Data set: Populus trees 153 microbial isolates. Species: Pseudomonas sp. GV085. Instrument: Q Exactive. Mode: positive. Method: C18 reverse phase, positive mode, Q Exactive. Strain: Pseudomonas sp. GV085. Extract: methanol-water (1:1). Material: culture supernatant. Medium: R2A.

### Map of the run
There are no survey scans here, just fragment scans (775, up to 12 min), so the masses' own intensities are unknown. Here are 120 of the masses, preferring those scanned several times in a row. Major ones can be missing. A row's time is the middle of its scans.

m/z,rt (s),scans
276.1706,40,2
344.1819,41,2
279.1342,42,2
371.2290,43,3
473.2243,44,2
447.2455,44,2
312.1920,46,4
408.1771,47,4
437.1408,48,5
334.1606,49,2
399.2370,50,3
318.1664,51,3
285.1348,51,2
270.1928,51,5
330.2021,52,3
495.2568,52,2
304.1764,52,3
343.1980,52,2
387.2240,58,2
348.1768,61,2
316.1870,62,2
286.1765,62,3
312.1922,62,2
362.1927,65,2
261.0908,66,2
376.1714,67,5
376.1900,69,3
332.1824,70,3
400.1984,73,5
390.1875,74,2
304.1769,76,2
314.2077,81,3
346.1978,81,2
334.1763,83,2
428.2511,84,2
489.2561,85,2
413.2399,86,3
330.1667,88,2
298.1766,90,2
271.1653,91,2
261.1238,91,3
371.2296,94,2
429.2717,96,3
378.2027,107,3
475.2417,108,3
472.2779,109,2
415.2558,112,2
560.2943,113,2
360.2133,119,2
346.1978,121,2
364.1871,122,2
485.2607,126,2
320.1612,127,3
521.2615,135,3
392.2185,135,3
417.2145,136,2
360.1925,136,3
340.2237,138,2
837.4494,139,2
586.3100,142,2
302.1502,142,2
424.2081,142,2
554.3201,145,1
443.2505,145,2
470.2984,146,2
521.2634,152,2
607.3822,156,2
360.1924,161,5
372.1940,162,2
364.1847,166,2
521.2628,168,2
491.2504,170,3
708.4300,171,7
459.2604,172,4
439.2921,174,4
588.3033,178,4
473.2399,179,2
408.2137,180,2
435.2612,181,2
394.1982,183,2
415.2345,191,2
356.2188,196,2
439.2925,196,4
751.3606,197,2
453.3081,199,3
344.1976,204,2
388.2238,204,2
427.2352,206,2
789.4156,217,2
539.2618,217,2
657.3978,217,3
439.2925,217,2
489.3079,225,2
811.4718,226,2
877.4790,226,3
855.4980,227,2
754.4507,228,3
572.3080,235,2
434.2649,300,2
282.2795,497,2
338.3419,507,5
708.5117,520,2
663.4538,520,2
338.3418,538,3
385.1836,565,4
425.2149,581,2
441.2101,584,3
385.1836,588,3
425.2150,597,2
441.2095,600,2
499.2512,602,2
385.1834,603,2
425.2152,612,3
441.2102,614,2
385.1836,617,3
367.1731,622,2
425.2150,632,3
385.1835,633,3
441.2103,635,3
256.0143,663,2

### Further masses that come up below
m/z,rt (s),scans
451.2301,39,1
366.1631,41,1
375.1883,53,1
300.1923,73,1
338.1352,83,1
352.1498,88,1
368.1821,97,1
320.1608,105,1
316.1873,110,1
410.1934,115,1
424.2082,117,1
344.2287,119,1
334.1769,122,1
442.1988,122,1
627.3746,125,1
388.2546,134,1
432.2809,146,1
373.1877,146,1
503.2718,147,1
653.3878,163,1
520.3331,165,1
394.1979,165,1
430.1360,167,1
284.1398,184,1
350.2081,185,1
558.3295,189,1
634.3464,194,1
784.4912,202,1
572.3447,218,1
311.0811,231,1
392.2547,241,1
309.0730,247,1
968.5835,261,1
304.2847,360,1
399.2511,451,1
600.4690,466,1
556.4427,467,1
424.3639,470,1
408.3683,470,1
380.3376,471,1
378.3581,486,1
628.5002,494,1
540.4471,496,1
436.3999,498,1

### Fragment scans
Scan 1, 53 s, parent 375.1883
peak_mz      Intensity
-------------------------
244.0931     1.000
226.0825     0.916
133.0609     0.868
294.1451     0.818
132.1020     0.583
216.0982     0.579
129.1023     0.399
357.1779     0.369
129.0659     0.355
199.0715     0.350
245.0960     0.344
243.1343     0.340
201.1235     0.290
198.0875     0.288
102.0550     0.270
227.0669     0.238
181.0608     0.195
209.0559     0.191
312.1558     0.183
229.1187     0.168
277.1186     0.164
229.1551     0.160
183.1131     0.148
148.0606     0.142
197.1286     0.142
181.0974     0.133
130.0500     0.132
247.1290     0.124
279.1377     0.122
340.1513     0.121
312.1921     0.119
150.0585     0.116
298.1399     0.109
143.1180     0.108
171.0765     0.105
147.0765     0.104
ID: Tentatively Glu-Asn-Ile, CCC(C)C(NC(=O)C(CC(N)=O)NC(=O)C(N)CCC(=O)O)C(=O)O or a related isomer (C15H26N4O7, [M+H]+). Estimated probability 0.51.
Assigned peaks: 102.0550 = C4H8NO2+ | 129.0659 = C5H9N2O2+ | 130.0500 = C5H8NO3+ | 132.1020 = C6H14NO2+ | 133.0609 = C4H9N2O3+ | 143.1180 = C7H15N2O+ | 147.0765 = C5H11N2O3+ | 148.0606 = C5H10NO4+ | 171.0765 = C7H11N2O3+ | 181.0608 = C8H9N2O3+ | 181.0974 = C9H13N2O2+ | 183.1131 = C9H15N2O2+ | 197.1286 = C10H17N2O2+ | 198.0875 = C8H12N3O3+ | 199.0715 = C8H11N2O4+ | 201.1235 = C9H17N2O3+ | 216.0982 = C8H14N3O4+ | 226.0825 = C9H12N3O4+ | 227.0669 = C9H11N2O5+ | 229.1187 = C10H17N2O4+ | 229.1551 = C11H21N2O3+ | 243.1343 = C11H19N2O4+ | 244.0931 = C9H14N3O5+ | 247.1290 = C10H19N2O5+ | 277.1186 = C14H17N2O4+ | 294.1451 = C14H20N3O4+ | 298.1399 = C13H20N3O5+ loss of C2H7NO2 | 312.1558 = C14H22N3O5+ loss of CH5NO2 | 340.1513 = C15H22N3O6+ loss of H2O + NH3 | 357.1779 = C15H25N4O6+ loss of H2O

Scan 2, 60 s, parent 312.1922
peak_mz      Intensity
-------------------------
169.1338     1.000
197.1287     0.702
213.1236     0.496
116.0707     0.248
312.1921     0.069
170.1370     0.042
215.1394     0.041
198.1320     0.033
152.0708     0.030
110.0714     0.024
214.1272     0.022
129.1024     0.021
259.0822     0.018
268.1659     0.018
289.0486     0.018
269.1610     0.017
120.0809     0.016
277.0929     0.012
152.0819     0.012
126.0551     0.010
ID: Tentatively Pro-Val-Pro, CC(C)C(NC(=O)C1CCCN1)C(=O)N1CCCC1C(=O)O or a related isomer (C15H25N3O4, [M+H]+). Estimated probability 0.52. Likely class: Carboxylic acids and derivatives.
Assigned peaks: 116.0707 = C5H10NO2+ | 169.1338 = C9H17N2O+ | 197.1287 = C10H17N2O2+ | 213.1236 = C10H17N2O3+ loss of C5H9NO | 215.1394 = C10H19N2O3+ loss of C5H7NO | 312.1921 = C15H26N3O4+ (precursor)
Structure candidates for C15H25N3O4 [M+H]+, most likely first: Pro-Val-Pro, CC(C)C(NC(=O)C1CCCN1)C(=O)N1CCCC1C(=O)O, p=42% | Val-pro-pro, CC(C)C(N)C(=O)N1CCCC1C(=O)N1CCCC1C(=O)O, p=11% | other, p=47%

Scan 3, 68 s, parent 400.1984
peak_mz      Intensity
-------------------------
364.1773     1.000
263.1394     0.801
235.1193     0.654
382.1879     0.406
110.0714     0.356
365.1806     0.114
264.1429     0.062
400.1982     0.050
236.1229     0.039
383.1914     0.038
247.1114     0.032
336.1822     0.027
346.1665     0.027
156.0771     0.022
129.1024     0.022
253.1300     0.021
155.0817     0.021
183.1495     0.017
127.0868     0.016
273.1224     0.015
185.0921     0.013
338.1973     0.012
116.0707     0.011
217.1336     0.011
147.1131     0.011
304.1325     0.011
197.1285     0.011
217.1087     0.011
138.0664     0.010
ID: Tentatively NC(Cc1cnc[nH]1)C(=O)N1CCCC1C(=O)NC(Cc1ccccc1)C(=O)O or a related isomer (C20H25N5O4, [M+H]+). Estimated probability 0.63.
Assigned peaks: 110.0714 = C5H8N3+ | 235.1193 = C11H15N4O2+ | 263.1394 = C14H19N2O3+ | 364.1773 = C20H22N5O2+ loss of 2 H2O | 382.1879 = C20H24N5O3+ loss of H2O | 400.1982 = C20H26N5O4+ (precursor)

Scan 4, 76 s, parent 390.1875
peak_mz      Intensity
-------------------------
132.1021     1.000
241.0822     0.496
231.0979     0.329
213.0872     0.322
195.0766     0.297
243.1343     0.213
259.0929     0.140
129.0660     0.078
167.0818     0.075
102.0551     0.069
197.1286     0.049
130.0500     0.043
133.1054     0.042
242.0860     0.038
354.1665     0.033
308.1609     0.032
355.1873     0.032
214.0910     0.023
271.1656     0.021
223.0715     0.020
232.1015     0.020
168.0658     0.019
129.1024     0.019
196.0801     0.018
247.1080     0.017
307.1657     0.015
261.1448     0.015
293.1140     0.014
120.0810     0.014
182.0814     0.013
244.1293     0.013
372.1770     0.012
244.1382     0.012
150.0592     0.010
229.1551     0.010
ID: Tentatively Glu-Ile-Glu, CCC(C)C(NC(=O)C(N)CCC(=O)O)C(=O)NC(CCC(=O)O)C(=O)O or a related isomer (C16H27N3O8, [M+H]+). Estimated probability 0.51.
Assigned peaks: 102.0551 = C4H8NO2+ | 129.0660 = C5H9N2O2+ | 130.0500 = C5H8NO3+ | 132.1021 = C6H14NO2+ | 167.0818 = C8H11N2O2+ | 195.0766 = C9H11N2O3+ | 197.1286 = C10H17N2O2+ | 213.0872 = C9H13N2O4+ | 231.0979 = C9H15N2O5+ | 241.0822 = C10H13N2O5+ | 243.1343 = C11H19N2O4+ | 259.0929 = C10H15N2O6+

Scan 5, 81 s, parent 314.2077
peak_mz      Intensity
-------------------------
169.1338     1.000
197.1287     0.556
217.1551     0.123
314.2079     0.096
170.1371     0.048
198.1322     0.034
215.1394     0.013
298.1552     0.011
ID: [M+H]+ of C15H27N3O4; probably Pro-Val-Val, CC(C)C(NC(=O)C(NC(=O)C1CCCN1)C(C)C)C(=O)O or a near isomer. Estimated probability 0.79. Likely class: Polypeptides.
Assigned peaks: 169.1338 = C9H17N2O+ | 197.1287 = C10H17N2O2+ | 217.1551 = C10H21N2O3+ loss of C5H7NO | 314.2079 = C15H28N3O4+ (precursor)

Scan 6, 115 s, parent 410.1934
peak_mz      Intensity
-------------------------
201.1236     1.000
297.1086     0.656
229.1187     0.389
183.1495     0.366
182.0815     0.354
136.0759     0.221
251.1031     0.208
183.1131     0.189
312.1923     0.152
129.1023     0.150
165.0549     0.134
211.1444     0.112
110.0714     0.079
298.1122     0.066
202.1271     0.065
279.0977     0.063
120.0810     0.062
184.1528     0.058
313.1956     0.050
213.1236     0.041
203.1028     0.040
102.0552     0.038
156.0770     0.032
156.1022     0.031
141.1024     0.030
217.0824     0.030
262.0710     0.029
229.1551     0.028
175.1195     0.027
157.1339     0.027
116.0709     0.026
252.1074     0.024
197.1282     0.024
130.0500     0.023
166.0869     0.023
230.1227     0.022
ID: Tentatively Ile-Asp-Tyr, CCC(C)C(N)C(=O)NC(CC(=O)O)C(=O)NC(Cc1ccc(O)cc1)C(=O)O or a related isomer (C19H27N3O7, [M+H]+). Estimated probability 0.51. Likely class: Polypeptides.
Assigned peaks: 110.0714 = C5H8N3+ | 136.0759 = C8H10NO+ | 165.0549 = C9H9O3+ | 182.0815 = C9H12NO3+ | 183.1131 = C9H15N2O2+ | 183.1495 = C10H19N2O+ | 201.1236 = C9H17N2O3+ | 211.1444 = C11H19N2O2+ | 213.1236 = C10H17N2O3+ | 229.1187 = C10H17N2O4+ | 251.1031 = C12H15N2O4+ | 279.0977 = C13H15N2O5+ | 297.1086 = C13H17N2O6+ | 312.1923 = C15H26N3O4+ loss of C4H2O3

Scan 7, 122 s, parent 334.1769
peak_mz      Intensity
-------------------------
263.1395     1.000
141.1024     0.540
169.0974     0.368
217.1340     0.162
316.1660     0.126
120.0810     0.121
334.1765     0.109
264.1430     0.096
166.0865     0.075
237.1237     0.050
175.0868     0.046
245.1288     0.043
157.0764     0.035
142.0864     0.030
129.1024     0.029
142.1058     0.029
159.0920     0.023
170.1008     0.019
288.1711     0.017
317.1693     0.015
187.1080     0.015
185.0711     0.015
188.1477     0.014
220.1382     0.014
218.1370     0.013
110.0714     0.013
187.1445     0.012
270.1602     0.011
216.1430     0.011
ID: Tentatively Ala-Pro-Phe, CC(N)C(=O)N1CCCC1C(=O)NC(Cc1ccccc1)C(=O)O or a related isomer (C17H23N3O4, [M+H]+). Estimated probability 0.50.
Assigned peaks: 141.1024 = C7H13N2O+ | 166.0865 = C9H12NO2+ | 169.0974 = C8H13N2O2+ | 175.0868 = C10H11N2O+ | 217.1340 = C13H17N2O+ | 237.1237 = C12H17N2O3+ loss of C5H7NO | 245.1288 = C14H17N2O2+ loss of C3H7NO2 | 263.1395 = C14H19N2O3+ loss of C3H5NO | 316.1660 = C17H22N3O3+ loss of H2O | 334.1765 = C17H24N3O4+ (precursor)

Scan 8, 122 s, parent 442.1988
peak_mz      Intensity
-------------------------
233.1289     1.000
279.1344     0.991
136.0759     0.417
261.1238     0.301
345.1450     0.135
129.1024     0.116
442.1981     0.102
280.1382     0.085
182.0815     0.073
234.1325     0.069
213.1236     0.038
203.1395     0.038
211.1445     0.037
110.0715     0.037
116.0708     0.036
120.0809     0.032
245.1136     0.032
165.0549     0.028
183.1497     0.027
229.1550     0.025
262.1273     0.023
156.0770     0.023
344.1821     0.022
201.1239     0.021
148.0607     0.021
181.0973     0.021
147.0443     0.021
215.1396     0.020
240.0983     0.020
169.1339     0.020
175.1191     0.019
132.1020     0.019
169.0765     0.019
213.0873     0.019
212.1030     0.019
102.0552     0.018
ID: Tentatively Pro-Tyr-Tyr, O=C(O)C(Cc1ccc(O)cc1)NC(=O)C(Cc1ccc(O)cc1)NC(=O)C1CCCN1 or a related isomer (C23H27N3O6, [M+H]+). Estimated probability 0.52.
Assigned peaks: 136.0759 = C8H10NO+ | 182.0815 = C9H12NO3+ | 233.1289 = C13H17N2O2+ | 261.1238 = C14H17N2O3+ | 279.1344 = C14H19N2O4+ | 345.1450 = C18H21N2O5+ loss of C5H7NO | 442.1981 = C23H28N3O6+ (precursor)
Structure candidates for C23H27N3O6 [M+H]+, most likely first: Pro-Tyr-Tyr, O=C(O)C(Cc1ccc(O)cc1)NC(=O)C(Cc1ccc(O)cc1)NC(=O)C1CCCN1, p=38% | other, p=62%

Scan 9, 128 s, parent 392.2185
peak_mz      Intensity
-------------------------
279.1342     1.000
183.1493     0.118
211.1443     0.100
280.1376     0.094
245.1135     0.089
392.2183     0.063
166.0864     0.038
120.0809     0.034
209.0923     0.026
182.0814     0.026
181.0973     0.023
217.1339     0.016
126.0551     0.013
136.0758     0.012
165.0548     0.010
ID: Tentatively Ile-Pro-Tyr, CCC(C)C(N)C(=O)N1CCCC1C(=O)NC(Cc1ccc(O)cc1)C(=O)O or a related isomer (C20H29N3O5, [M+H]+). Estimated probability 0.52. Likely class: Carboxylic acids and derivatives.
Assigned peaks: 183.1493 = C10H19N2O+ | 211.1443 = C11H19N2O2+ | 245.1135 = C10H17N2O5+ | 279.1342 = C14H19N2O4+ | 392.2183 = C20H30N3O5+ (precursor)
Structure candidates for C20H29N3O5 [M+H]+, most likely first: Ile-Pro-Tyr, CCC(C)C(N)C(=O)N1CCCC1C(=O)NC(Cc1ccc(O)cc1)C(=O)O, p=16% | Leu-Pro-Tyr, CC(C)CC(N)C(=O)N1CCCC1C(=O)NC(Cc1ccc(O)cc1)C(=O)O, p=11% | other, p=73%

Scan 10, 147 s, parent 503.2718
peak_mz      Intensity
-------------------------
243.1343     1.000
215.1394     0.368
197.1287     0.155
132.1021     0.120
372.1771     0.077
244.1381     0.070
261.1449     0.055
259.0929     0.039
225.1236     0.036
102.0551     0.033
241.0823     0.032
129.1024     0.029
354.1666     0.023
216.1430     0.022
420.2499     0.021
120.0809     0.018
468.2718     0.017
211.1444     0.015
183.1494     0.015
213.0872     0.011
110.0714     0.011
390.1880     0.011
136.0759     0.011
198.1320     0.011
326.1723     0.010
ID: Tentatively CC(C)CC(N)C(=O)NC(CCC(=O)O)C(=O)NC(CCC(=O)O)C(=O)NC(CC(C)C)C(=O)O or a related isomer (C22H38N4O9, [M+H]+). Estimated probability 0.51.
Assigned peaks: 132.1021 = C6H14NO2+ | 197.1287 = C10H17N2O2+ | 215.1394 = C10H19N2O3+ | 243.1343 = C11H19N2O4+ | 261.1449 = C11H21N2O5+ | 372.1771 = C16H26N3O7+
Structure candidates for C22H38N4O9 [M+H]+, most likely first: CC(C)CC(N)C(=O)NC(CCC(=O)O)C(=O)NC(CCC(=O)O)C(=O)NC(CC(C)C)C(=O)O, p=16% | other, p=84%

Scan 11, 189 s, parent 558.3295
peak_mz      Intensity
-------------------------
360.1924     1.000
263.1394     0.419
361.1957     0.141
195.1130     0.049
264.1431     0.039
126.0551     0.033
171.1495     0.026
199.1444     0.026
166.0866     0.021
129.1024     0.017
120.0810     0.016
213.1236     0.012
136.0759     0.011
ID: [M+H]+ of C29H43N5O6; probably CC(C)C(N)C(=O)NC(C(=O)N1CCCC1C(=O)N1CCCC1C(=O)NC(Cc1ccccc1)C(=O)O)C(C)C or a near isomer. Estimated probability 0.78.
Assigned peaks: 195.1130 = C10H15N2O2+ | 263.1394 = C14H19N2O3+ | 360.1924 = C19H26N3O4+

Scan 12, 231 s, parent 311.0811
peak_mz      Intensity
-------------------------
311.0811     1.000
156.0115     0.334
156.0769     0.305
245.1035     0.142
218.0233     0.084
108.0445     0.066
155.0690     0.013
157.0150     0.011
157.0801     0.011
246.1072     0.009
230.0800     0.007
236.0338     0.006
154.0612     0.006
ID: C12H14N4O4S, seen as [M+H]+. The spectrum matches Sulfadimethoxine, COc1cc(NS(=O)(=O)c2ccc(N)cc2)nc(OC)n1 (MSI level 2).
Assigned peaks: 108.0445 = C6H6NO+ | 156.0115 = C6H6NO2S+ from *S(=O)(=O)c1ccc(N)cc1 | 156.0769 = C6H10N3O2+ from *Nc1cc(OC)nc(OC)n1 | 218.0233 = C6H8N3O4S+ from *S(=O)(=O)Nc1cc(OC)nc(OC)n1 | 245.1035 = C12H13N4O2+ loss of H2O2S | 311.0811 = C12H15N4O4S+ (precursor)

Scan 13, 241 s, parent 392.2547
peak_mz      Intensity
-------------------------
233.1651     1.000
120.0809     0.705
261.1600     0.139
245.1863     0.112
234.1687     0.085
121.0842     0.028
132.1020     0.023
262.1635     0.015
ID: Tentatively Phe-Leu-Leu, CC(C)CC(NC(=O)C(CC(C)C)NC(=O)C(N)Cc1ccccc1)C(=O)O or a related isomer (C21H33N3O4, [M+H]+). Estimated probability 0.53.
Assigned peaks: 233.1651 = C14H21N2O+ | 245.1863 = C12H25N2O3+ | 261.1600 = C15H21N2O2+
Structure candidates for C21H33N3O4 [M+H]+, most likely first: Phe-Leu-Leu, CC(C)CC(NC(=O)C(CC(C)C)NC(=O)C(N)Cc1ccccc1)C(=O)O, p=34% | Phe-Leu-Ile, CCC(C)C(NC(=O)C(CC(C)C)NC(=O)C(N)Cc1ccccc1)C(=O)O, p=14% | Phe-Ile-Leu, CCC(C)C(NC(=O)C(N)Cc1ccccc1)C(=O)NC(CC(C)C)C(=O)O, p=8% | Phe-Ile-Ile, CCC(C)C(NC(=O)C(NC(=O)C(N)Cc1ccccc1)C(C)CC)C(=O)O, p=5% | other, p=39%

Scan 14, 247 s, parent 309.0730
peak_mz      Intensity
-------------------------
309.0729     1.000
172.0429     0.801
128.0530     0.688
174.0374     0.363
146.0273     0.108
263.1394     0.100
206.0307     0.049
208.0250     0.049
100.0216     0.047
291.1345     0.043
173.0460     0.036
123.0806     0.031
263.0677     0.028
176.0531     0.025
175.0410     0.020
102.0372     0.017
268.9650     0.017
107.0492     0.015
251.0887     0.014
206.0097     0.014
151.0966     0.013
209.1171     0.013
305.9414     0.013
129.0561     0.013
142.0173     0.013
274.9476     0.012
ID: Tentatively CN1C(C(=O)O)CSC1C1CSC(c2ccccc2)=N1 (C14H16N2O2S2, [M+H]+). Estimated probability 0.58.
Assigned peaks: 100.0216 = C4H6NS+ | 128.0530 = C6H10NS+ | 146.0273 = C5H8NO2S+ | 172.0429 = C7H10NO2S+ | 174.0374 = C10H8NS+ | 206.0307 = C7H12NO2S2+ | 208.0250 = C10H10NS2+ | 309.0729 = C14H17N2O2S2+ (precursor)
Structure candidates for C14H16N2O2S2 [M+H]+, most likely first: CN1C(C(=O)O)CSC1C1CSC(c2ccccc2)=N1, p=58% | other, p=42%

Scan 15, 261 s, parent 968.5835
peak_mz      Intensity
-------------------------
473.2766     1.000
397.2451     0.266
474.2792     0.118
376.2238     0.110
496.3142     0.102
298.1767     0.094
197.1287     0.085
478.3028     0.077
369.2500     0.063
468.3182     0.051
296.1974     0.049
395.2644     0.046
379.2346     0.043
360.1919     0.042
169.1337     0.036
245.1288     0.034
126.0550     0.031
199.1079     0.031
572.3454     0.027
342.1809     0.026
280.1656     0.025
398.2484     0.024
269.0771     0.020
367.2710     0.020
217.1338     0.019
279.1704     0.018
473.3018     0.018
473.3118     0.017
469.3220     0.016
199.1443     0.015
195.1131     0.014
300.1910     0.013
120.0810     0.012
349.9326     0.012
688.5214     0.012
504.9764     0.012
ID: Tentatively CC(C)CC(NC(=O)C(Cc1ccccc1)NC(=O)C1CCCN1C(=O)C1CCCN1C(=O)C(NC(=O)C(NC(=O)C(NC(=O)C1CCCN1C(=O)C(N)C(C)O)C(C)C)C(C)C)C(C)C)C(=O)O or a related isomer (C49H77N9O11, [M+H]+). Estimated probability 0.50.
Assigned peaks: 197.1287 = C10H17N2O2+ | 296.1974 = C15H26N3O3+ | 360.1919 = C19H26N3O4+
Structure candidates for C49H77N9O11 [M+H]+, most likely first: CC(C)CC(NC(=O)C(Cc1ccccc1)NC(=O)C1CCCN1C(=O)C1CCCN1C(=O)C(NC(=O)C(NC(=O)C(NC(=O)C1CCCN1C(=O)C(N)C(C)O)C(C)C)C(C)C)C(C)C)C(=O)O, p=38% | other, p=62%

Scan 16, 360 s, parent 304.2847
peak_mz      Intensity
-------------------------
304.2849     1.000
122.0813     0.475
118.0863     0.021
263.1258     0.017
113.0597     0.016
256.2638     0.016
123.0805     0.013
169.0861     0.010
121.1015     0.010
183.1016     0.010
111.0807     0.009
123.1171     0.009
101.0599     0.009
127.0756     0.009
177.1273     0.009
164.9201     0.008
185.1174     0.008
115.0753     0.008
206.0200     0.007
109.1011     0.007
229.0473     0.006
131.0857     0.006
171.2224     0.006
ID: Tentatively N,N-bis(2-hydroxyethyl)tridecan-1-amine oxide, CCCCCCCCCCCCC[N+]([O-])(CCO)CCO or a related isomer (C17H37NO3, [M+H]+). Estimated probability 0.67. Likely class: Organonitrogen compounds.
Assigned peaks: 118.0863 = C5H12NO2+ | 122.0813 = C4H12NO3+ | 304.2849 = C17H38NO3+ (precursor)

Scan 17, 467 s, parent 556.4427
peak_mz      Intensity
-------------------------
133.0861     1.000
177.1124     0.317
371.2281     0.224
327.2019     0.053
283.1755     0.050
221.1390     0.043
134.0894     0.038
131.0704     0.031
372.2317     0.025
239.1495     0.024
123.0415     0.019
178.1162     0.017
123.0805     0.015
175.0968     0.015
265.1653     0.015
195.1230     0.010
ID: Tentatively Octaethylene glycol monododecyl ether, CCCCCCCCCCCCOCCOCCOCCOCCOCCOCCOCCOCCO or a related isomer (C28H58O9, [M+NH4]+). Estimated probability 0.68.
Assigned peaks: 133.0861 = C6H13O3+ | 177.1124 = C8H17O4+ | 221.1390 = C10H21O5+ | 283.1755 = C12H27O7+ | 327.2019 = C14H31O8+ | 371.2281 = C16H35O9+

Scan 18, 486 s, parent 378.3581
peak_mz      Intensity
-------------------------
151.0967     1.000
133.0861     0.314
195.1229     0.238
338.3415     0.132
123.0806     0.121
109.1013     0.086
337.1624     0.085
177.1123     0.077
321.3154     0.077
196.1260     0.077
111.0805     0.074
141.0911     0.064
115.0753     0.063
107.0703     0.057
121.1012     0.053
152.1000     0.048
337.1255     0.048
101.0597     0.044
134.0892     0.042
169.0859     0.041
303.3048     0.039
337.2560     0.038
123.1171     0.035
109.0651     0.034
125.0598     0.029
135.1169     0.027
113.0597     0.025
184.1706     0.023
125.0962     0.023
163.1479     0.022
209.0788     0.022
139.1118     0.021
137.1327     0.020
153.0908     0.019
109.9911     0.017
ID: Tentatively 2-[2-(2-pentadecoxyethoxy)ethoxy]ethanol, CCCCCCCCCCCCCCCOCCOCCOCCO or a related isomer (C21H44O4, [M+NH4]+). Estimated probability 0.55.
Assigned peaks: 101.0597 = C5H9O2+ | 107.0703 = C4H11O3+ | 109.1013 = C8H13+ | 111.0805 = C7H11O+ | 115.0753 = C6H11O2+ | 121.1012 = C9H13+ | 123.0806 = C8H11O+ | 141.0911 = C8H13O2+ | 151.0967 = C6H15O4+

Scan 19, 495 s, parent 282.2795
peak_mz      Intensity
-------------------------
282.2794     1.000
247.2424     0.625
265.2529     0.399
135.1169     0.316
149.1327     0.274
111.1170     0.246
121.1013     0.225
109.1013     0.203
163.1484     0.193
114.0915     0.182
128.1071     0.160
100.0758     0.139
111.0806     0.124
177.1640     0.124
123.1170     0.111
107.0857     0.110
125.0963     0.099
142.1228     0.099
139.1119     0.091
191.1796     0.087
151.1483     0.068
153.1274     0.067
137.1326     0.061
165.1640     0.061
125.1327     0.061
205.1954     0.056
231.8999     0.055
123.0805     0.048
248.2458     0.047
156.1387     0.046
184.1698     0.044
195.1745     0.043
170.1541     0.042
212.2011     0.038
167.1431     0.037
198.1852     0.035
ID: Tentatively the lipid FA 18:1 amide (C18H35NO, [M+H]+). Estimated probability 0.52.
Assigned peaks: 100.0758 = C5H10NO+ | 107.0857 = C8H11+ | 109.1013 = C8H13+ | 111.0806 = C7H11O+ | 111.1170 = C8H15+ | 114.0915 = C6H12NO+ | 121.1013 = C9H13+ | 123.0805 = C8H11O+ | 123.1170 = C9H15+ | 125.0963 = C8H13O+ | 125.1327 = C9H17+ | 128.1071 = C7H14NO+ | 135.1169 = C10H15+ | 137.1326 = C10H17+ | 139.1119 = C9H15O+ | 142.1228 = C8H16NO+ | 149.1327 = C11H17+ | 151.1483 = C11H19+ | 153.1274 = C10H17O+ | 156.1387 = C9H18NO+ | 165.1640 = C12H21+ | 167.1431 = C11H19O+ | 170.1541 = C10H20NO+ | 184.1698 = C11H22NO+ loss of C7H14 | 195.1745 = C13H23O+ loss of C5H13N | 198.1852 = C12H24NO+ loss of C6H12 | 205.1954 = C15H25+ | 212.2011 = C13H26NO+ loss of C5H10 | 247.2424 = C18H31+ loss of H2O + NH3 | 265.2529 = C18H33O+ loss of NH3 | 282.2794 = C18H36NO+ (precursor)

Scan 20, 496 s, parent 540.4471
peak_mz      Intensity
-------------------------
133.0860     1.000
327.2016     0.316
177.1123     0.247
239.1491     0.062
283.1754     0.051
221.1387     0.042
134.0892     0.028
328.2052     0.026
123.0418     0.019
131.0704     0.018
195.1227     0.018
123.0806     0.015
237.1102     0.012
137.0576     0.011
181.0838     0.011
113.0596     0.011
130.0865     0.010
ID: Tentatively CCCCCCCCCCCCCCOCCOCCOCCOCCOCCOCCOCCO or a related isomer (C28H58O8, [M+NH4]+). Estimated probability 0.51. Likely class: Organooxygen compounds.
Assigned peaks: 239.1491 = C10H23O6+ | 283.1754 = C12H27O7+ | 327.2016 = C14H31O8+

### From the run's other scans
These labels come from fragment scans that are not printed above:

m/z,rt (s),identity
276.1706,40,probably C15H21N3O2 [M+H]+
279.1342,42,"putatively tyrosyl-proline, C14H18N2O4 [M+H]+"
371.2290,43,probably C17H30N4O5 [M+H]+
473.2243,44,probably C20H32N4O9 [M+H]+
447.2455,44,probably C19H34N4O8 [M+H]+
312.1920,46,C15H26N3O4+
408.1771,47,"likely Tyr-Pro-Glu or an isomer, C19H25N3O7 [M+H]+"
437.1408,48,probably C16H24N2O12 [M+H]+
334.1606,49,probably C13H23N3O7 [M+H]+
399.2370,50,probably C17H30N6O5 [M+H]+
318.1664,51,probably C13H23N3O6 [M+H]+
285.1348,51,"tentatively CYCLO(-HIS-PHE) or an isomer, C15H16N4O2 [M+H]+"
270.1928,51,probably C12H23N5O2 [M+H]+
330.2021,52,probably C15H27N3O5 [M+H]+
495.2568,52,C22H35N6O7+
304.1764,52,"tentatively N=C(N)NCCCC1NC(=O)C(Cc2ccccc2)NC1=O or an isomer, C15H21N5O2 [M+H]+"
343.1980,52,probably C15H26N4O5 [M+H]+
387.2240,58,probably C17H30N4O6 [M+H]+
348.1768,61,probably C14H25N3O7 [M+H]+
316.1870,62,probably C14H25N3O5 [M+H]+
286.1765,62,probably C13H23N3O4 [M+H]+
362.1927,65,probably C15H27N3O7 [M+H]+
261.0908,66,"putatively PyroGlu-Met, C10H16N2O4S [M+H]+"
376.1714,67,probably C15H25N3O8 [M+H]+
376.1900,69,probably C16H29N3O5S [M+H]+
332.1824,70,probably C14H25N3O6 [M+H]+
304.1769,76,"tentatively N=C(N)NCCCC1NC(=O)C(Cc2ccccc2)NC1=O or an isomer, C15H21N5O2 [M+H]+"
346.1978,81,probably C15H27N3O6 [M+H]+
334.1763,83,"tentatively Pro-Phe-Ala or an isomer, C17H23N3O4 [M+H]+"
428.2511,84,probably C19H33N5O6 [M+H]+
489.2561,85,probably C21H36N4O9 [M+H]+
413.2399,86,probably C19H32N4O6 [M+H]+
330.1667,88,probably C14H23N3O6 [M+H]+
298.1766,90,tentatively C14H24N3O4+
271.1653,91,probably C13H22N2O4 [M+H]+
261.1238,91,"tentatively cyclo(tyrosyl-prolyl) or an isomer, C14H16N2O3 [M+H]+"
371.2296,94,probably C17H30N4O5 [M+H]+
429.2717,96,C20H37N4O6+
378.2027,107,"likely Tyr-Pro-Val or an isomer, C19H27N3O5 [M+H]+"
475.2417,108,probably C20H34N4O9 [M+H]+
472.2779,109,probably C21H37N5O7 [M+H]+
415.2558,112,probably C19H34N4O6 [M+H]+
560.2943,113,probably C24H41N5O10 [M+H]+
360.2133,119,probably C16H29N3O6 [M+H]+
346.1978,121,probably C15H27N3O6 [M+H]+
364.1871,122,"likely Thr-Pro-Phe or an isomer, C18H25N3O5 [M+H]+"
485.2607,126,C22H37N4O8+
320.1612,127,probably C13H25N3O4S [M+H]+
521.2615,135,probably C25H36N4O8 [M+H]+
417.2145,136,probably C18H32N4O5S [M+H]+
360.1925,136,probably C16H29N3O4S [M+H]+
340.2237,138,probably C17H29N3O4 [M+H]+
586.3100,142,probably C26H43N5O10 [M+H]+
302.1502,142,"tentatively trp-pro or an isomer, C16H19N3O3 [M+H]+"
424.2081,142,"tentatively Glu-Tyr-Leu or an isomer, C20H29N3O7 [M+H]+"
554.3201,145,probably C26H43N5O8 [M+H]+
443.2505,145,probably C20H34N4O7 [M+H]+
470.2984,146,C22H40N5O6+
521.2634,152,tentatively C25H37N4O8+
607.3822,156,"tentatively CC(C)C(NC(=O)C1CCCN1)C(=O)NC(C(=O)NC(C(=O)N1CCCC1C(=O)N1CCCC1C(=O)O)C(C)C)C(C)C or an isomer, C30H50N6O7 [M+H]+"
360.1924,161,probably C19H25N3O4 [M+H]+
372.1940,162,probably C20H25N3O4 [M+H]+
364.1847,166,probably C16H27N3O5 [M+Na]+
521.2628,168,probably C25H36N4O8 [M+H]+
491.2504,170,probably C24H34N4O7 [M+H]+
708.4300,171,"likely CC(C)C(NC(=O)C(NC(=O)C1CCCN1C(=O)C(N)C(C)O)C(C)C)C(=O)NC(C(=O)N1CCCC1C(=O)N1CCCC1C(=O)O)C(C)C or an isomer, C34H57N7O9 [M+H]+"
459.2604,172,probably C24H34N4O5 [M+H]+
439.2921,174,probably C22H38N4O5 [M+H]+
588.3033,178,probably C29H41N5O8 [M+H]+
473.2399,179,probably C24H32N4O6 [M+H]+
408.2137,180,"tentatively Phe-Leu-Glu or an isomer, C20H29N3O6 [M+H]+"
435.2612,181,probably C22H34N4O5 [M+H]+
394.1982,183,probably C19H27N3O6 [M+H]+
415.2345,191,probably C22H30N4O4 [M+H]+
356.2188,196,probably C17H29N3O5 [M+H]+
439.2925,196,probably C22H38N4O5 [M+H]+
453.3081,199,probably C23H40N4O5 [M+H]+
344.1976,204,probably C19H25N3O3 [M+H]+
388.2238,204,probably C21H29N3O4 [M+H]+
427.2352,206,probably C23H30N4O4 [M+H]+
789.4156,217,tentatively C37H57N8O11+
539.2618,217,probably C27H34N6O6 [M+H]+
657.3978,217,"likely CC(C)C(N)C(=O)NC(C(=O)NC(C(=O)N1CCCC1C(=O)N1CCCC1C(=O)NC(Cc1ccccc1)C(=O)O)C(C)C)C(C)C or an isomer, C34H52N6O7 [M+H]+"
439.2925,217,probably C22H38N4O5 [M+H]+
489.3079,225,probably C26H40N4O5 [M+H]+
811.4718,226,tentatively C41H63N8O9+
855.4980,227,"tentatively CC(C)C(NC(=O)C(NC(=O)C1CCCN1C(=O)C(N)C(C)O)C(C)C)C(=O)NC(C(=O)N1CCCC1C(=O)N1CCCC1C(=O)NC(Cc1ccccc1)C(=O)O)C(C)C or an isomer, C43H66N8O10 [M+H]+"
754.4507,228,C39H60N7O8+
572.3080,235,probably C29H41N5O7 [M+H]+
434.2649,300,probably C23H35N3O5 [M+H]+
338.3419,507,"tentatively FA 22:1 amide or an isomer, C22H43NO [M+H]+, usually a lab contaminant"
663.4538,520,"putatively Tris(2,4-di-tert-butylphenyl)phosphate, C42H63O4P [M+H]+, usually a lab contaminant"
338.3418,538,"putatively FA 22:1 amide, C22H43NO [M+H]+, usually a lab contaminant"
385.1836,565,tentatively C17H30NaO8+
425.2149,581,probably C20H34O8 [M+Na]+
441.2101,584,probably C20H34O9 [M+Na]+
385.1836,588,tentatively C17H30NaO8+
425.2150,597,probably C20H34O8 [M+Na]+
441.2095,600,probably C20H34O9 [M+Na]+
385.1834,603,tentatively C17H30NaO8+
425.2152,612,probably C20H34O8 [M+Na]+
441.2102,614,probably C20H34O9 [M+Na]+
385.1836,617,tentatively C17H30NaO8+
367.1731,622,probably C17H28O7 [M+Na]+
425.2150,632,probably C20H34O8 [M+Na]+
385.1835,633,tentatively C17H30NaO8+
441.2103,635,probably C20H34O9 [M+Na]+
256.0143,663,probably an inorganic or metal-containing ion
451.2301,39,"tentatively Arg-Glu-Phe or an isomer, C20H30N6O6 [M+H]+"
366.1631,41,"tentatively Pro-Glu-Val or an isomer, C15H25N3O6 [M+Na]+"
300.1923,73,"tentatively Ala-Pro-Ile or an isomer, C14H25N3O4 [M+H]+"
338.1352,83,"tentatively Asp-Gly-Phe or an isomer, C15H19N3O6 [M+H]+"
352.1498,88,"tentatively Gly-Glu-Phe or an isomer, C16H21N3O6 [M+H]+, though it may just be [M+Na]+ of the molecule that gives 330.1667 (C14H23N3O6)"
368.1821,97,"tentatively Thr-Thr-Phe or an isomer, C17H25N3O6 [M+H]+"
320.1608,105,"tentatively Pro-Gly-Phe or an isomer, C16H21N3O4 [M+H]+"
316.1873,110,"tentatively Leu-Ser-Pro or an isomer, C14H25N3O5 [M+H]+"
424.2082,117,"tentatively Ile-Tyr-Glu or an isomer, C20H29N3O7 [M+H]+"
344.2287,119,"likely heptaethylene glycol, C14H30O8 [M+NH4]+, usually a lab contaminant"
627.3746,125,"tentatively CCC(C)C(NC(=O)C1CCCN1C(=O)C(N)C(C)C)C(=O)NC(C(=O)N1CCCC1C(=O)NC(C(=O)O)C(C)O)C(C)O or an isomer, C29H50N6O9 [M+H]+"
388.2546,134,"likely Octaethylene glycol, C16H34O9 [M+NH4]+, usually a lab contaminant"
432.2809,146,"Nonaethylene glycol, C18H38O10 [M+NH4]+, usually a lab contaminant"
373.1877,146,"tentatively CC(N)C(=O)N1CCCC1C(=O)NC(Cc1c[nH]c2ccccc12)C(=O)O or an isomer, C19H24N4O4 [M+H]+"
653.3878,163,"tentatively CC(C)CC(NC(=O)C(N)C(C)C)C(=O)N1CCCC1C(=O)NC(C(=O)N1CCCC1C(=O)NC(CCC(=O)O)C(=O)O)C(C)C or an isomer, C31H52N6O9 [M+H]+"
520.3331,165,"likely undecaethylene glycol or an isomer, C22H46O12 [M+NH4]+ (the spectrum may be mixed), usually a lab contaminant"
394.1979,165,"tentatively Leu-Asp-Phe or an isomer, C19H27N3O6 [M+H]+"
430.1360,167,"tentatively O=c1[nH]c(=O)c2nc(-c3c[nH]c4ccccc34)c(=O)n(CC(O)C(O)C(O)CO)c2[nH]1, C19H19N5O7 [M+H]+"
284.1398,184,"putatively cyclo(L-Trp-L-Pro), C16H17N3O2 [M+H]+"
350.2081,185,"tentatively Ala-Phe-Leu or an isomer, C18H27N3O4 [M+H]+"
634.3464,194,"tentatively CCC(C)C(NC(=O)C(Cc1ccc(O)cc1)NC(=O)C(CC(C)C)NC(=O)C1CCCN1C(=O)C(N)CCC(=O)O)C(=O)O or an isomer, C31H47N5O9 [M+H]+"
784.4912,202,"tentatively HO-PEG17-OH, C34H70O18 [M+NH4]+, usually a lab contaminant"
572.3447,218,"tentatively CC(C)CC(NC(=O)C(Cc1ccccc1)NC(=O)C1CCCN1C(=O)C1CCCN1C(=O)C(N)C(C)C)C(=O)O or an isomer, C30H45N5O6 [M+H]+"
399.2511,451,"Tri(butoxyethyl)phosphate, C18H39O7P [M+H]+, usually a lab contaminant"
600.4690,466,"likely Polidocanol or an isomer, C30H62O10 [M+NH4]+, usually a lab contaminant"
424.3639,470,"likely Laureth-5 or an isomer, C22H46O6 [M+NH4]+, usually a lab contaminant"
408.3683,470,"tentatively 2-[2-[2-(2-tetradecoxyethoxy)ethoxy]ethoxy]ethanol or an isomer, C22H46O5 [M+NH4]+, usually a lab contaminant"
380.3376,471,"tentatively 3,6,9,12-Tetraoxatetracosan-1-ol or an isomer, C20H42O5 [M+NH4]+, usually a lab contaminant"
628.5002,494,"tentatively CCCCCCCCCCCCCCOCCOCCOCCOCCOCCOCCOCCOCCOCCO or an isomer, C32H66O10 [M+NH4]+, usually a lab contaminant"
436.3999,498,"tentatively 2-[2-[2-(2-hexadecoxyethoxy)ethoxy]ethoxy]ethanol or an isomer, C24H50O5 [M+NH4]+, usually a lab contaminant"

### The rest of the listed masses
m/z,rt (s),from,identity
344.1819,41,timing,probably [M+H]+ of the molecule that gives 366.1631 (tentatively Pro-Glu-Val or an isomer)
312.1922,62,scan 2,"tentatively Pro-Val-Pro or an isomer, C15H25N3O4 [M+H]+"
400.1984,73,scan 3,"tentatively NC(Cc1cnc[nH]1)C(=O)N1CCCC1C(=O)NC(Cc1ccccc1)C(=O)O or an isomer, C20H25N5O4 [M+H]+"
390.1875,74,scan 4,"tentatively Glu-Ile-Glu or an isomer, C16H27N3O8 [M+H]+"
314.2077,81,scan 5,"likely Pro-Val-Val or an isomer, C15H27N3O4 [M+H]+"
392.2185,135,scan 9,"tentatively Ile-Pro-Tyr or an isomer, C20H29N3O5 [M+H]+"
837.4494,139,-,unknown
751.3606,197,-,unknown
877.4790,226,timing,probably [M+Na]+ of the molecule that gives 855.4980 (C43H66N8O10)
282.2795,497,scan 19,"tentatively FA 18:1 amide, C18H35NO [M+H]+, usually a lab contaminant"
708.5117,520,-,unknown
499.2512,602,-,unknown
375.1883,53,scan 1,"tentatively Glu-Asn-Ile or an isomer, C15H26N4O7 [M+H]+"
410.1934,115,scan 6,"tentatively Ile-Asp-Tyr or an isomer, C19H27N3O7 [M+H]+"
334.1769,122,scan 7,"tentatively Ala-Pro-Phe or an isomer, C17H23N3O4 [M+H]+"
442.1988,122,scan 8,"tentatively Pro-Tyr-Tyr or an isomer, C23H27N3O6 [M+H]+"
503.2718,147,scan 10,"tentatively CC(C)CC(N)C(=O)NC(CCC(=O)O)C(=O)NC(CCC(=O)O)C(=O)NC(CC(C)C)C(=O)O or an isomer, C22H38N4O9 [M+H]+"
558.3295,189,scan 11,"likely CC(C)C(N)C(=O)NC(C(=O)N1CCCC1C(=O)N1CCCC1C(=O)NC(Cc1ccccc1)C(=O)O)C(C)C or an isomer, C29H43N5O6 [M+H]+"
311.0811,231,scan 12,"putatively Sulfadimethoxine, C12H14N4O4S [M+H]+, often an added standard"
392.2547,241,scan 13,"tentatively Phe-Leu-Leu or an isomer, C21H33N3O4 [M+H]+"
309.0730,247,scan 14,"tentatively CN1C(C(=O)O)CSC1C1CSC(c2ccccc2)=N1, C14H16N2O2S2 [M+H]+"
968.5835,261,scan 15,"tentatively CC(C)CC(NC(=O)C(Cc1ccccc1)NC(=O)C1CCCN1C(=O)C1CCCN1C(=O)C(NC(=O)C(NC(=O)C(NC(=O)C1CCCN1C(=O)C(N)C(C)O)C(C)C)C(C)C)C(C)C)C(=O)O or an isomer, C49H77N9O11 [M+H]+"
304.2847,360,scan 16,"tentatively N,N-bis(2-hydroxyethyl)tridecan-1-amine oxide or an isomer, C17H37NO3 [M+H]+, usually a lab contaminant"
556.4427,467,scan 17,"tentatively Octaethylene glycol monododecyl ether or an isomer, C28H58O9 [M+NH4]+, usually a lab contaminant"
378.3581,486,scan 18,"tentatively 2-[2-(2-pentadecoxyethoxy)ethoxy]ethanol or an isomer, C21H44O4 [M+NH4]+, usually a lab contaminant"
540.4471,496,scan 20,"tentatively CCCCCCCCCCCCCCOCCOCCOCCOCCOCCOCCOCCO or an isomer, C28H58O8 [M+NH4]+, usually a lab contaminant"

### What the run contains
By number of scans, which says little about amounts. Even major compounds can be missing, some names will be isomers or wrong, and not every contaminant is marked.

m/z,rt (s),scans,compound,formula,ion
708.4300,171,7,likely CC(C)C(NC(=O)C(NC(=O)C1CCCN1C(=O)C(N)C(C)O)C(C)C)C(=O)NC(C(=O)N1CCCC1C(=O)N1CCCC1C(=O)O)C(C)C or an isomer,C34H57N7O9,[M+H]+
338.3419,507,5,"tentatively FA 22:1 amide or an isomer, usually a lab contaminant",C22H43NO,[M+H]+
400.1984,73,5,tentatively NC(Cc1cnc[nH]1)C(=O)N1CCCC1C(=O)NC(Cc1ccccc1)C(=O)O or an isomer,C20H25N5O4,[M+H]+
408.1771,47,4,likely Tyr-Pro-Glu or an isomer,C19H25N3O7,[M+H]+
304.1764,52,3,tentatively N=C(N)NCCCC1NC(=O)C(Cc2ccccc2)NC1=O or an isomer,C15H21N5O2,[M+H]+
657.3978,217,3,likely CC(C)C(N)C(=O)NC(C(=O)NC(C(=O)N1CCCC1C(=O)N1CCCC1C(=O)NC(Cc1ccccc1)C(=O)O)C(C)C)C(C)C or an isomer,C34H52N6O7,[M+H]+
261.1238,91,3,tentatively cyclo(tyrosyl-prolyl) or an isomer,C14H16N2O3,[M+H]+
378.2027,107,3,likely Tyr-Pro-Val or an isomer,C19H27N3O5,[M+H]+
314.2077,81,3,likely Pro-Val-Val or an isomer,C15H27N3O4,[M+H]+
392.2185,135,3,tentatively Ile-Pro-Tyr or an isomer,C20H29N3O5,[M+H]+
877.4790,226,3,tentatively CC(C)C(NC(=O)C(NC(=O)C1CCCN1C(=O)C(N)C(C)O)C(C)C)C(=O)NC(C(=O)N1CCCC1C(=O)N1CCCC1C(=O)NC(Cc1ccccc1)C(=O)O)C(C)C or an isomer,C43H66N8O10,probably [M+Na]+
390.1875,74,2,tentatively Glu-Ile-Glu or an isomer,C16H27N3O8,[M+H]+
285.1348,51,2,tentatively CYCLO(-HIS-PHE) or an isomer,C15H16N4O2,[M+H]+
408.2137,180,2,tentatively Phe-Leu-Glu or an isomer,C20H29N3O6,[M+H]+
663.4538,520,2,"putatively Tris(2,4-di-tert-butylphenyl)phosphate, usually a lab contaminant",C42H63O4P,[M+H]+
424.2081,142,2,tentatively Glu-Tyr-Leu or an isomer,C20H29N3O7,[M+H]+
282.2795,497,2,"tentatively FA 18:1 amide, usually a lab contaminant",C18H35NO,[M+H]+
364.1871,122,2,likely Thr-Pro-Phe or an isomer,C18H25N3O5,[M+H]+
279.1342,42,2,putatively tyrosyl-proline,C14H18N2O4,[M+H]+
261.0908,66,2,putatively PyroGlu-Met,C10H16N2O4S,[M+H]+
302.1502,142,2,tentatively trp-pro or an isomer,C16H19N3O3,[M+H]+
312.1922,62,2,tentatively Pro-Val-Pro or an isomer,C15H25N3O4,[M+H]+
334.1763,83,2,tentatively Pro-Phe-Ala or an isomer,C17H23N3O4,[M+H]+
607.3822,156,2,tentatively CC(C)C(NC(=O)C1CCCN1)C(=O)NC(C(=O)NC(C(=O)N1CCCC1C(=O)N1CCCC1C(=O)O)C(C)C)C(C)C or an isomer,C30H50N6O7,[M+H]+
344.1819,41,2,tentatively Pro-Glu-Val or an isomer,C15H25N3O6,probably [M+H]+
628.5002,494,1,"tentatively CCCCCCCCCCCCCCOCCOCCOCCOCCOCCOCCOCCOCCOCCO or an isomer, usually a lab contaminant",C32H66O10,[M+NH4]+
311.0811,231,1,"putatively Sulfadimethoxine, often an added standard",C12H14N4O4S,[M+H]+
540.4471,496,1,"tentatively CCCCCCCCCCCCCCOCCOCCOCCOCCOCCOCCOCCO or an isomer, usually a lab contaminant",C28H58O8,[M+NH4]+
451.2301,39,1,tentatively Arg-Glu-Phe or an isomer,C20H30N6O6,[M+H]+
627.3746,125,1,tentatively CCC(C)C(NC(=O)C1CCCN1C(=O)C(N)C(C)C)C(=O)NC(C(=O)N1CCCC1C(=O)NC(C(=O)O)C(C)O)C(C)O or an isomer,C29H50N6O9,[M+H]+
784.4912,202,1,"tentatively HO-PEG17-OH, usually a lab contaminant",C34H70O18,[M+NH4]+
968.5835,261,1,tentatively CC(C)CC(NC(=O)C(Cc1ccccc1)NC(=O)C1CCCN1C(=O)C1CCCN1C(=O)C(NC(=O)C(NC(=O)C(NC(=O)C1CCCN1C(=O)C(N)C(C)O)C(C)C)C(C)C)C(C)C)C(=O)O or an isomer,C49H77N9O11,[M+H]+
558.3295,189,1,likely CC(C)C(N)C(=O)NC(C(=O)N1CCCC1C(=O)N1CCCC1C(=O)NC(Cc1ccccc1)C(=O)O)C(C)C or an isomer,C29H43N5O6,[M+H]+
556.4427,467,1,"tentatively Octaethylene glycol monododecyl ether or an isomer, usually a lab contaminant",C28H58O9,[M+NH4]+
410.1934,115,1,tentatively Ile-Asp-Tyr or an isomer,C19H27N3O7,[M+H]+
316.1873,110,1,tentatively Leu-Ser-Pro or an isomer,C14H25N3O5,[M+H]+
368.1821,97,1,tentatively Thr-Thr-Phe or an isomer,C17H25N3O6,[M+H]+
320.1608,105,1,tentatively Pro-Gly-Phe or an isomer,C16H21N3O4,[M+H]+
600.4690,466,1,"likely Polidocanol or an isomer, usually a lab contaminant",C30H62O10,[M+NH4]+
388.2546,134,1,"likely Octaethylene glycol, usually a lab contaminant",C16H34O9,[M+NH4]+
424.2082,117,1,tentatively Ile-Tyr-Glu or an isomer,C20H29N3O7,[M+H]+
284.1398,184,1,putatively cyclo(L-Trp-L-Pro),C16H17N3O2,[M+H]+
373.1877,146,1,tentatively CC(N)C(=O)N1CCCC1C(=O)NC(Cc1c[nH]c2ccccc12)C(=O)O or an isomer,C19H24N4O4,[M+H]+
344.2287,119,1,"likely heptaethylene glycol, usually a lab contaminant",C14H30O8,[M+NH4]+
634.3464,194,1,tentatively CCC(C)C(NC(=O)C(Cc1ccc(O)cc1)NC(=O)C(CC(C)C)NC(=O)C1CCCN1C(=O)C(N)CCC(=O)O)C(=O)O or an isomer,C31H47N5O9,[M+H]+
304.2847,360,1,"tentatively N,N-bis(2-hydroxyethyl)tridecan-1-amine oxide or an isomer, usually a lab contaminant",C17H37NO3,[M+H]+
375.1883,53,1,tentatively Glu-Asn-Ile or an isomer,C15H26N4O7,[M+H]+
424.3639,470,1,"likely Laureth-5 or an isomer, usually a lab contaminant",C22H46O6,[M+NH4]+
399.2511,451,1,"Tri(butoxyethyl)phosphate, usually a lab contaminant",C18H39O7P,[M+H]+
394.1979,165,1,tentatively Leu-Asp-Phe or an isomer,C19H27N3O6,[M+H]+
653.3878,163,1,tentatively CC(C)CC(NC(=O)C(N)C(C)C)C(=O)N1CCCC1C(=O)NC(C(=O)N1CCCC1C(=O)NC(CCC(=O)O)C(=O)O)C(C)C or an isomer,C31H52N6O9,[M+H]+
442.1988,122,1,tentatively Pro-Tyr-Tyr or an isomer,C23H27N3O6,[M+H]+
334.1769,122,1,tentatively Ala-Pro-Phe or an isomer,C17H23N3O4,[M+H]+
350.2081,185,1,tentatively Ala-Phe-Leu or an isomer,C18H27N3O4,[M+H]+
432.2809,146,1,"Nonaethylene glycol, usually a lab contaminant",C18H38O10,[M+NH4]+
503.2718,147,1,tentatively CC(C)CC(N)C(=O)NC(CCC(=O)O)C(=O)NC(CCC(=O)O)C(=O)NC(CC(C)C)C(=O)O or an isomer,C22H38N4O9,[M+H]+
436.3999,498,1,"tentatively 2-[2-[2-(2-hexadecoxyethoxy)ethoxy]ethoxy]ethanol or an isomer, usually a lab contaminant",C24H50O5,[M+NH4]+
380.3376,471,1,"tentatively 3,6,9,12-Tetraoxatetracosan-1-ol or an isomer, usually a lab contaminant",C20H42O5,[M+NH4]+
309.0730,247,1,tentatively CN1C(C(=O)O)CSC1C1CSC(c2ccccc2)=N1,C14H16N2O2S2,[M+H]+
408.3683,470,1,"tentatively 2-[2-[2-(2-tetradecoxyethoxy)ethoxy]ethoxy]ethanol or an isomer, usually a lab contaminant",C22H46O5,[M+NH4]+
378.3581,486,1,"tentatively 2-[2-(2-pentadecoxyethoxy)ethoxy]ethanol or an isomer, usually a lab contaminant",C21H44O4,[M+NH4]+
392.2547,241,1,tentatively Phe-Leu-Leu or an isomer,C21H33N3O4,[M+H]+
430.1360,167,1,tentatively O=c1[nH]c(=O)c2nc(-c3c[nH]c4ccccc34)c(=O)n(CC(O)C(O)C(O)CO)c2[nH]1,C19H19N5O7,[M+H]+
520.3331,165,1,"likely undecaethylene glycol or an isomer (the spectrum may be mixed), usually a lab contaminant",C22H46O12,[M+NH4]+
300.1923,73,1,tentatively Ala-Pro-Ile or an isomer,C14H25N3O4,[M+H]+
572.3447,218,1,tentatively CC(C)CC(NC(=O)C(Cc1ccccc1)NC(=O)C1CCCN1C(=O)C1CCCN1C(=O)C(N)C(C)C)C(=O)O or an isomer,C30H45N5O6,[M+H]+
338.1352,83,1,tentatively Asp-Gly-Phe or an isomer,C15H19N3O6,[M+H]+